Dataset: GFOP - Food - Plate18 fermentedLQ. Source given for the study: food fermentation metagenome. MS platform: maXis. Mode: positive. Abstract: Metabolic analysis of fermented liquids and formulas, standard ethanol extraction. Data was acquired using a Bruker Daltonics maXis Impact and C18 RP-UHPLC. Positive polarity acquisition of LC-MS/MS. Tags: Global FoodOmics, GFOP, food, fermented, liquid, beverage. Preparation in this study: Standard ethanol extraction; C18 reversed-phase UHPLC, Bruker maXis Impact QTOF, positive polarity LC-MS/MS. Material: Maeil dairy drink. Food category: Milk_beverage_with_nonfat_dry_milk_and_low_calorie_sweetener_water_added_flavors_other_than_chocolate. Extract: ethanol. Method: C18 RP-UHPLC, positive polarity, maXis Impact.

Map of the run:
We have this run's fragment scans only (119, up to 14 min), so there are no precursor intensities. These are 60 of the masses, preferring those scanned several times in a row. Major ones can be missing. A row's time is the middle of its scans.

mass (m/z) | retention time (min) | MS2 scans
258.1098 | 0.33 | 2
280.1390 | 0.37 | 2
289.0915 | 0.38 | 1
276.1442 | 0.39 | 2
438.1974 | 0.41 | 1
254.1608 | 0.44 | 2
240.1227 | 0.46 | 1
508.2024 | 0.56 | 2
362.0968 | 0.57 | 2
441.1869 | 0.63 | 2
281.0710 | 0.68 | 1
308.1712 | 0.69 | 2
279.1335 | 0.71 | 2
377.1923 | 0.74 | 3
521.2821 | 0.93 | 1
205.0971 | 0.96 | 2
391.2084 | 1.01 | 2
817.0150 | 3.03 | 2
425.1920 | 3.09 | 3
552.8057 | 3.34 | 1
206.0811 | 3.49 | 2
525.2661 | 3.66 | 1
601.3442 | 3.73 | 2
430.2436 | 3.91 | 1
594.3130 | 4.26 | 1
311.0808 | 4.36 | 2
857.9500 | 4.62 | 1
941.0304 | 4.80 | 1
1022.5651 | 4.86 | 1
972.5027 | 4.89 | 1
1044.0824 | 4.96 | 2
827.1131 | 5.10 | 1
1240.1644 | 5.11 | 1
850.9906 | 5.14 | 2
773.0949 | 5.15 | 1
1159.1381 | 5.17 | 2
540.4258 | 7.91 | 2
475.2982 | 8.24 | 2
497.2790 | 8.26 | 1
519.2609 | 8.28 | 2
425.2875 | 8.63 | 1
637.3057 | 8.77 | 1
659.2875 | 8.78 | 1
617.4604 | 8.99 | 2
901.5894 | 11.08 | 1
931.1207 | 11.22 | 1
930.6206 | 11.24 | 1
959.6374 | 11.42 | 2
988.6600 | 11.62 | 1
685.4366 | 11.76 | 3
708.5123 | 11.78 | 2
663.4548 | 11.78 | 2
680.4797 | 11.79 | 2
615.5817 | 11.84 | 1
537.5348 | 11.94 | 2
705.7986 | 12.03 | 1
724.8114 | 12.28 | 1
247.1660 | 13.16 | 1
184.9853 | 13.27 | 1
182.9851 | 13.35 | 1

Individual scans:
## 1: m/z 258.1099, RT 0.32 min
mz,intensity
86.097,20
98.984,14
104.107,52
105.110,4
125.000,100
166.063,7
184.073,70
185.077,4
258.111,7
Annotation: [M+H]+, C8H20NO6P, C[N+](C)(C)CCOP(=O)([O-])OCC(O)CO, Glycero-3-phosphocholine [level 2]. Belongs to Lipids and lipid-like molecules > Glycerophospholipids.
Assigned peaks:
- 86.097 = C5H12N+
- 98.984 = H4O4P+
- 104.107 = C5H14NO+ choline
- 125.000 = C2H6O4P+
- 166.063 = C5H13NO3P+ loss of C3H8O3
- 184.073 = C5H15NO4P+ phosphocholine head group
- 258.111 = C8H21NO6P+ precursor

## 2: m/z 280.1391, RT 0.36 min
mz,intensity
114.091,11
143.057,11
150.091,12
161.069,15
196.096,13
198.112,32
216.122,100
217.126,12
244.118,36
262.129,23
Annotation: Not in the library, but it fragments like a known compound (CC(C)(C)C(N)C(=O)OCC(=O)C(O)C(O)C(O)CO) offset by -14.0157 = -CH2. That gives C11H21NO7 ([M+H]+). The link is tentative.
Assigned peaks:
- 114.091 = C6H12NO+
- 150.091 = C9H12NO+
- 196.096 = C10H14NO3+
- 198.112 = C10H16NO3+
- 216.122 = C10H18NO4+ loss of CH2O2 + H2O
- 244.118 = C11H18NO5+ loss of 2 H2O
- 262.129 = C11H20NO6+ loss of H2O

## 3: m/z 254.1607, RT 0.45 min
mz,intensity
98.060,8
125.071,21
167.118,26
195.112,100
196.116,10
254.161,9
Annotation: Tentatively Verpacamide A, NC(N)=NCCCC1NC(=O)C2CCCN2C1=O or a related isomer (C11H19N5O2, [M+H]+). Confidence 0.68. Class: Carboxylic acids and derivatives.
Assigned peaks:
- 98.060 = C5H8NO+
- 125.071 = C6H9N2O+
- 167.118 = C9H15N2O+ loss of C2H5N3O
- 195.112 = C10H15N2O2+ loss of CH5N3
- 254.161 = C11H20N5O2+ precursor

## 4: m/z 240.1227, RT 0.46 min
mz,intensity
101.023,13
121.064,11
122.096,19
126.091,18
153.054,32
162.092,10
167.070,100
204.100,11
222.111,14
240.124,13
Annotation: Likely formula C12H17NO4 ([M+H]+, ion C12H18NO4+). Confidence 0.89.
Assigned peaks:
- 101.023 = C4H5O3+
- 121.064 = C8H9O+
- 122.096 = C8H12N+
- 126.091 = C7H12NO+
- 153.054 = C8H9O3+ loss of C4H9NO
- 162.092 = C10H12NO+ loss of C2H6O3
- 167.070 = C9H11O3+ loss of C3H7NO
- 240.124 = C12H18NO4+ precursor

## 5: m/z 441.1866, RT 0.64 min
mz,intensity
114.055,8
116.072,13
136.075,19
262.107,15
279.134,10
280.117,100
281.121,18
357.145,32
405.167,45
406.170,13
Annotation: Likely formula C20H28N2O9 ([M+H]+, ion C20H29N2O9+). Confidence 0.95. Class: Carboxylic acids and derivatives.
Assigned peaks:
- 114.055 = C5H8NO2+
- 116.072 = C5H10NO2+
- 136.075 = C8H10NO+
- 262.107 = C14H16NO4+
- 279.134 = C14H19N2O4+
- 280.117 = C14H18NO5+
- 357.145 = C19H21N2O5+
- 405.167 = C20H25N2O7+ loss of 2 H2O
Candidates for C20H28N2O9 [M+H]+, with the chance of each:
- O=C(CNC(Cc1ccc(O)cc1)C(=O)N1CCCC1C(=O)O)C(O)C(O)C(O)CO (in silico): 0.07
- O=C(O)C1CCCN1C(=O)C(Cc1ccc(O)cc1)NCC1(O)OC(CO)C(O)C1O (in silico): 0.06
- other: 0.87

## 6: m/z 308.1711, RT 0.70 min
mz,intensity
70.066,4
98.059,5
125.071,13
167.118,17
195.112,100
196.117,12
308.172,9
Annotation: Likely formula C14H21N5O3 ([M+H]+, ion C14H22N5O3+). Confidence 0.81.
Assigned peaks:
- 98.059 = C5H8NO+
- 125.071 = C6H9N2O+
- 167.118 = C9H15N2O+
- 195.112 = C10H15N2O2+
- 308.172 = C14H22N5O3+ precursor

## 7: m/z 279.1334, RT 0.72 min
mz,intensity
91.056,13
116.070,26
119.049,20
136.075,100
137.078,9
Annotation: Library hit: tyrosyl-proline; C14H18N2O4; [M+H]+; NC(Cc1ccc(O)cc1)C(=O)N1CCCC1C(=O)O.
Assigned peaks:
- 116.070 = C5H10NO2+
- 119.049 = C8H7O+
- 136.075 = C8H10NO+ tyrosine immonium

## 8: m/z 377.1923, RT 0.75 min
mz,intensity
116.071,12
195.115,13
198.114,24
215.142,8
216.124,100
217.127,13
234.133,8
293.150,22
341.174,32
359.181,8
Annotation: Likely formula C16H28N2O8 ([M+H]+, ion C16H29N2O8+). Confidence 1.00. Class: Carboxylic acids and derivatives.
Assigned peaks:
- 116.071 = C5H10NO2+
- 198.114 = C10H16NO3+
- 215.142 = C15H19O+
- 216.124 = C10H18NO4+
- 234.133 = C10H20NO5+
- 293.150 = C15H21N2O4+
- 359.181 = C16H27N2O7+ loss of H2O
Candidates for C16H28N2O8 [M+H]+, with the chance of each:
- CC(C)C(NCC(=O)C(O)C(O)C(O)CO)C(=O)N1CCCC1C(=O)O (in silico): 0.14
- other: 0.86

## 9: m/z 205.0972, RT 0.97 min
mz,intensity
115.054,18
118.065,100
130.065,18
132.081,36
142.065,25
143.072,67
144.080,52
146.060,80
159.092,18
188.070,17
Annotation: [M+H]+ of Tryptophan (C11H12N2O2); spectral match. NC(Cc1c[nH]c2ccccc12)C(=O)O. Class: Organoheterocyclic compounds / Indoles and derivatives.
Assigned peaks:
- 115.054 = C9H7+ loss of C2H6N2O2
- 118.065 = C8H8N+ loss of C3H5NO2
- 130.065 = C9H8N+ indolylmethyl (quinolinium)
- 132.081 = C9H10N+ loss of C2H3NO2
- 142.065 = C10H8N+ loss of CH5NO2
- 143.072 = C10H9N+•
- 144.080 = C10H10N+ loss of CH3NO2
- 146.060 = C9H8NO+ loss of C2H5NO
- 159.092 = C10H11N2+ tryptophan immonium
- 188.070 = C11H10NO2+ loss of NH3

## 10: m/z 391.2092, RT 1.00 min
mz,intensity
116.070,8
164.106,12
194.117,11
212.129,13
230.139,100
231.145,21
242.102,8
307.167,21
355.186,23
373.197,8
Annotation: Likely formula C17H30N2O8 ([M+H]+, ion C17H31N2O8+). Confidence 0.93. Class: Carboxylic acids and derivatives.
Assigned peaks:
- 116.070 = C5H10NO2+
- 164.106 = C10H14NO+
- 194.117 = C11H16NO2+
- 212.129 = C11H18NO3+
- 230.139 = C11H20NO4+
- 242.102 = C11H16NO5+
- 307.167 = C16H23N2O4+
- 355.186 = C17H27N2O6+ loss of 2 H2O
- 373.197 = C17H29N2O7+ loss of H2O
Candidates for C17H30N2O8 [M+H]+, with the chance of each:
- CC(C)CC(NCC(=O)C(O)C(O)C(O)CO)C(=O)N1CCCC1C(=O)O (in silico): 0.17
- CCC(C)C(NCC(=O)C(O)C(O)C(O)CO)C(=O)N1CCCC1C(=O)O (in silico): 0.03
- other: 0.80

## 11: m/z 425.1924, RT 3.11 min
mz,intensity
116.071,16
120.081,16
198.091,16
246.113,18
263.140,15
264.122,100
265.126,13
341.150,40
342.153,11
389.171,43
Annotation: Likely formula C20H28N2O8 ([M+H]+, ion C20H29N2O8+). Confidence 0.99. Class: Carboxylic acids and derivatives.
Assigned peaks:
- 116.071 = C5H10NO2+
- 120.081 = C8H10N+
- 198.091 = C13H12NO+
- 246.113 = C14H16NO3+
- 263.140 = C14H19N2O3+
- 264.122 = C14H18NO4+
- 341.150 = C19H21N2O4+
- 389.171 = C20H25N2O6+ loss of 2 H2O
Candidates for C20H28N2O8 [M+H]+, with the chance of each:
- O=C(CNC(Cc1ccccc1)C(=O)N1CCCC1C(=O)O)C(O)C(O)C(O)CO (in silico): 0.19
- O=C(O)C1CCCN1C(=O)C(Cc1ccccc1)NCC1(O)OC(CO)C(O)C1O (in silico): 0.04
- other: 0.77

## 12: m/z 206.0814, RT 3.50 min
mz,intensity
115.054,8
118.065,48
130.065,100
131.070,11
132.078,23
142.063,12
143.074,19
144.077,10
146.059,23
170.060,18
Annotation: [M+H]+, C11H11NO3, O=C(O)C(O)Cc1c[nH]c2ccccc12, Indolelactic acid [level 2]. (Organoheterocyclic compounds > Indoles and derivatives).
Assigned peaks:
- 115.054 = C9H7+ loss of C2H5NO3
- 118.065 = C8H8N+ loss of C3H4O3
- 130.065 = C9H8N+ indolylmethyl (quinolinium)
- 143.074 = C10H9N+•
- 170.060 = C11H8NO+ loss of 2 H2O

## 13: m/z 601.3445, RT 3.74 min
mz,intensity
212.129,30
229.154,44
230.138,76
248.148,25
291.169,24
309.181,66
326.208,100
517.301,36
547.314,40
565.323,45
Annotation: Likely formula C28H48N4O10 ([M+H]+, ion C28H49N4O10+). Confidence 0.95. Class: Polypeptides.
Assigned peaks:
- 212.129 = C11H18NO3+
- 229.154 = C11H21N2O3+
- 230.138 = C11H20NO4+
- 291.169 = C16H23N2O3+
- 309.181 = C16H25N2O4+
- 326.208 = C16H28N3O4+
- 547.314 = C28H43N4O7+ loss of 3 H2O
- 565.323 = C28H45N4O8+ loss of 2 H2O

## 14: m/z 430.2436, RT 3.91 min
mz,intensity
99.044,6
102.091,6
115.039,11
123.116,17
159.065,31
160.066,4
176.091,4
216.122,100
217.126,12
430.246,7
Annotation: Likely COC(=O)CCC(=O)OCCN1C(C)(C)CC(OC(=O)CCC(=O)OC)CC1(C)C (C21H35NO8, [M+H]+). Confidence 0.78. Class: Carboxylic acids and derivatives.
Assigned peaks:
- 99.044 = C5H7O2+
- 102.091 = C5H12NO+
- 115.039 = C5H7O3+
- 123.116 = C9H15+
- 159.065 = C7H11O4+
- 176.091 = C7H14NO4+
- 216.122 = C10H18NO4+
- 430.246 = C21H36NO8+ precursor
Candidates for C21H35NO8 [M+H]+, with the chance of each:
- COC(=O)CCC(=O)OCCN1C(C)(C)CC(OC(=O)CCC(=O)OC)CC1(C)C: 0.78
- other: 0.22

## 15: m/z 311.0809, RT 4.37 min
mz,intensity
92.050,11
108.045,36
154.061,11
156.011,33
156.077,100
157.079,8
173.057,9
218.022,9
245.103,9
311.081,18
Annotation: Likely Sulfadimethoxine, COc1cc(NS(=O)(=O)c2ccc(N)cc2)nc(OC)n1 (C12H14N4O4S, [M+H]+). Confidence 0.79. Class: Benzene and substituted derivatives.
Assigned peaks:
- 92.050 = C6H6N+
- 108.045 = C6H6NO+
- 154.061 = C6H8N3O2+
- 156.011 = C6H6NO2S+
- 156.077 = C6H10N3O2+
- 218.022 = C6H8N3O4S+ loss of C6H7N
- 245.103 = C12H13N4O2+ loss of H2O2S
- 311.081 = C12H15N4O4S+ precursor
Candidates for C12H14N4O4S [M+H]+, with the chance of each:
- Sulfadimethoxine, COc1cc(NS(=O)(=O)c2ccc(N)cc2)nc(OC)n1: 0.79
- sulphamoprine, COc1cc(OC)nc(NS(=O)(=O)c2ccc(N)cc2)n1: 0.09
- Sulfadoxine, COc1ncnc(NS(=O)(=O)c2ccc(N)cc2)c1OC: 0.05
- other: 0.07

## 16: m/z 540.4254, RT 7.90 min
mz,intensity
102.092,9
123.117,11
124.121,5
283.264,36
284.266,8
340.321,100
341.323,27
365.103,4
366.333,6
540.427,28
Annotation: Likely formula C31H57NO6 ([M+H]+, ion C31H58NO6+). Confidence 0.81. Class: Fatty Acyls.
Assigned peaks:
- 102.092 = C5H12NO+
- 123.117 = C9H15+
- 283.264 = C18H35O2+
- 340.321 = C21H42NO2+
- 540.427 = C31H58NO6+ precursor
Candidates for C31H57NO6 [M+H]+, with the chance of each:
- CCCCCCCCCCCCCCCC(=O)OCCN1C(C)(C)CC(OC(=O)CCC(=O)O)CC1(C)C (in silico): 0.23
- other: 0.77

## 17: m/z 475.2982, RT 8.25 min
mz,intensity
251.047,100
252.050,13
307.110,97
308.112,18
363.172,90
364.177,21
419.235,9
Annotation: Likely formula C28H43O4P ([M+H]+, ion C28H44O4P+). Confidence 0.90. Class: Organic phosphoric acids and derivatives.
Assigned peaks:
- 251.047 = C12H12O4P+
- 307.110 = C16H20O4P+
- 363.172 = C20H28O4P+
- 419.235 = C24H36O4P+ loss of C4H8

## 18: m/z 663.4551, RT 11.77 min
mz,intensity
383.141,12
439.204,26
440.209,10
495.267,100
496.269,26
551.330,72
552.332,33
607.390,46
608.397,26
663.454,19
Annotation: [M+H]+ of Tris(2,4-di-tert-butylphenyl)phosphate (C42H63O4P); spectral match. O(c1ccc(C(C)(C)C)cc1C(C)(C)C)P(=O)(Oc1ccc(C(C)(C)C)cc1C(C)(C)C)Oc1ccc(C(C)(C)C)cc1C(C)(C)C.
Assigned peaks:
- 383.141 = C22H24O4P+
- 439.204 = C26H32O4P+
- 495.267 = C30H40O4P+
- 551.330 = C34H48O4P+
- 607.390 = C38H56O4P+ loss of C4H8
- 608.397 = C38H57O4P+•
- 663.454 = C42H64O4P+ precursor

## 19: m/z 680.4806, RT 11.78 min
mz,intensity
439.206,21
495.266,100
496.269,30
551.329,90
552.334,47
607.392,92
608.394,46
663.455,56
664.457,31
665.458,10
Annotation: Appears at about the same time as scan 18, and the two masses fit one molecule, C42H63O4P, as [M+H]+ there and [M+NH4]+ here. Likely Tris(2,4-di-tert-butylphenyl)phosphate, CC(C)(C)c1ccc(OP(=O)(Oc2ccc(C(C)(C)C)cc2C(C)(C)C)Oc2ccc(C(C)(C)C)cc2C(C)(C)C)c(C(C)(C)C)c1 (C42H63O4P, [M+NH4]+). Confidence 0.80. Class: Organic phosphoric acids and derivatives.
Assigned peaks:
- 439.206 = C26H32O4P+
- 495.266 = C30H40O4P+
- 551.329 = C34H48O4P+
- 552.334 = C34H49O4P+•
- 607.392 = C38H56O4P+ loss of C4H11N
- 663.455 = C42H64O4P+ loss of NH3
Candidates for C42H63O4P [M+NH4]+, with the chance of each:
- Tris(2,4-di-tert-butylphenyl)phosphate, CC(C)(C)c1ccc(OP(=O)(Oc2ccc(C(C)(C)C)cc2C(C)(C)C)Oc2ccc(C(C)(C)C)cc2C(C)(C)C)c(C(C)(C)C)c1: 0.80
- other: 0.20

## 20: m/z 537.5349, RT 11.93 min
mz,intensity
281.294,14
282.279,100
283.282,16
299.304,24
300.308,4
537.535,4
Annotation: Tentatively N-[2-(hexadecanoylamino)ethyl]hexadecanamide, CCCCCCCCCCCCCCCC(=O)NCCNC(=O)CCCCCCCCCCCCCCC or a related isomer (C34H68N2O2, [M+H]+). Confidence 0.65. Class: Fatty Acyls.
Assigned peaks:
- 281.294 = C18H37N2+
- 282.279 = C18H36NO+
- 299.304 = C18H39N2O+
- 537.535 = C34H69N2O2+ precursor

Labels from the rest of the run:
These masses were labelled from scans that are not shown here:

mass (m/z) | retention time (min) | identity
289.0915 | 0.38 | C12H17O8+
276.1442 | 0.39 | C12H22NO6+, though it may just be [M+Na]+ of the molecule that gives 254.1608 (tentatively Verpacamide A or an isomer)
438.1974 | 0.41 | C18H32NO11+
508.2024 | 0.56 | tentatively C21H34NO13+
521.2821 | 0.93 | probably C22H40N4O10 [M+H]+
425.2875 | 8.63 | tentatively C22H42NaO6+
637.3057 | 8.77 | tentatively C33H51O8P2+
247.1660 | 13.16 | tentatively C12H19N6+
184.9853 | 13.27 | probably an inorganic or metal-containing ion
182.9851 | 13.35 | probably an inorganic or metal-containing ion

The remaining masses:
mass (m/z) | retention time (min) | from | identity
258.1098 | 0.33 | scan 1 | putatively Glycero-3-phosphocholine, C8H20NO6P [M+H]+
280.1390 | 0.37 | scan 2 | probably C11H21NO7 [M+H]+
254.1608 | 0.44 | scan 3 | tentatively Verpacamide A or an isomer, C11H19N5O2 [M+H]+
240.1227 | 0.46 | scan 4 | probably C12H17NO4 [M+H]+
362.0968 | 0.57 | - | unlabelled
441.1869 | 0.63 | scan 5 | probably C20H28N2O9 [M+H]+
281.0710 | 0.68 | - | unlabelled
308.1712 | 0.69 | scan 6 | probably C14H21N5O3 [M+H]+
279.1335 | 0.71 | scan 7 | putatively tyrosyl-proline, C14H18N2O4 [M+H]+
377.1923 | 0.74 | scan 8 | probably C16H28N2O8 [M+H]+
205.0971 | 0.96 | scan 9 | putatively Tryptophan, C11H12N2O2 [M+H]+
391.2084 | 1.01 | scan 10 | probably C17H30N2O8 [M+H]+
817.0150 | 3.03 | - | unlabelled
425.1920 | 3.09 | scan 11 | probably C20H28N2O8 [M+H]+
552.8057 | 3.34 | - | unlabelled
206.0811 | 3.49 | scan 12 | putatively Indolelactic acid, C11H11NO3 [M+H]+
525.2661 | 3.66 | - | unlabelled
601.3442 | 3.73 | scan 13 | probably C28H48N4O10 [M+H]+
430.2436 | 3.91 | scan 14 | likely COC(=O)CCC(=O)OCCN1C(C)(C)CC(OC(=O)CCC(=O)OC)CC1(C)C, C21H35NO8 [M+H]+, usually a lab contaminant
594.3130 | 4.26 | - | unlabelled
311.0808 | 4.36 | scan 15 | likely Sulfadimethoxine, C12H14N4O4S [M+H]+, often an added standard
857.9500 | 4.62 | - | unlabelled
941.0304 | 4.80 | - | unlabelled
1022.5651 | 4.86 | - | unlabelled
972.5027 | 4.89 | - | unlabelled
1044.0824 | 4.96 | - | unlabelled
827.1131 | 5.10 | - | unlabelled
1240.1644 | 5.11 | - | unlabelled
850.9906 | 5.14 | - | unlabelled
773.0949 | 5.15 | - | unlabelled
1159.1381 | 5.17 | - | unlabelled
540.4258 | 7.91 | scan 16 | probably C31H57NO6 [M+H]+
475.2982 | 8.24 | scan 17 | probably C28H43O4P [M+H]+
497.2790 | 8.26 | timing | probably [M+Na]+ of the molecule that gives 475.2982 (C28H43O4P)
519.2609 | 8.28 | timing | probably [M+2Na-H]+ of the molecule that gives 475.2982 (C28H43O4P)
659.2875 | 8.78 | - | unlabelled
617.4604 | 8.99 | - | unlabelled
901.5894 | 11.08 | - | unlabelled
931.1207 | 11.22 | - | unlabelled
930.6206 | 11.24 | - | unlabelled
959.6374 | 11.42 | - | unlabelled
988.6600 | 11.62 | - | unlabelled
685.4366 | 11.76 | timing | probably [M+Na]+ of the molecule that gives 663.4548 (putatively Tris(2,4-di-tert-butylphenyl)phosphate), usually a lab contaminant
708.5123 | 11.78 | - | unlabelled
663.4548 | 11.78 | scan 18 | putatively Tris(2,4-di-tert-butylphenyl)phosphate, C42H63O4P [M+H]+, usually a lab contaminant
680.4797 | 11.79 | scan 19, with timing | probably [M+NH4]+ of the molecule that gives 663.4548 (putatively Tris(2,4-di-tert-butylphenyl)phosphate), usually a lab contaminant
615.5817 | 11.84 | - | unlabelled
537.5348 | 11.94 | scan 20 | tentatively N-[2-(hexadecanoylamino)ethyl]hexadecanamide or an isomer, C34H68N2O2 [M+H]+, usually a lab contaminant
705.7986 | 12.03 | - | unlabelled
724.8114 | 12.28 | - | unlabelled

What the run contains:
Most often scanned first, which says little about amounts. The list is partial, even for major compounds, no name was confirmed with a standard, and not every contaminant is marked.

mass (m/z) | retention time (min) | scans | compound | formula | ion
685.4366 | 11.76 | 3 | putatively Tris(2,4-di-tert-butylphenyl)phosphate, usually a lab contaminant | C42H63O4P | probably [M+Na]+
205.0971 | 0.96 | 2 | putatively Tryptophan | C11H12N2O2 | [M+H]+
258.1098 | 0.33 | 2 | putatively Glycero-3-phosphocholine | C8H20NO6P | [M+H]+
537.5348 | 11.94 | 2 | tentatively N-[2-(hexadecanoylamino)ethyl]hexadecanamide or an isomer, usually a lab contaminant | C34H68N2O2 | [M+H]+
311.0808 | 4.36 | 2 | likely Sulfadimethoxine, often an added standard | C12H14N4O4S | [M+H]+
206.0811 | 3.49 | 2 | putatively Indolelactic acid | C11H11NO3 | [M+H]+
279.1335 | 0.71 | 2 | putatively tyrosyl-proline | C14H18N2O4 | [M+H]+
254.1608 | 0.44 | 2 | tentatively Verpacamide A or an isomer | C11H19N5O2 | [M+H]+
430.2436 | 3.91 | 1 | likely COC(=O)CCC(=O)OCCN1C(C)(C)CC(OC(=O)CCC(=O)OC)CC1(C)C, usually a lab contaminant | C21H35NO8 | [M+H]+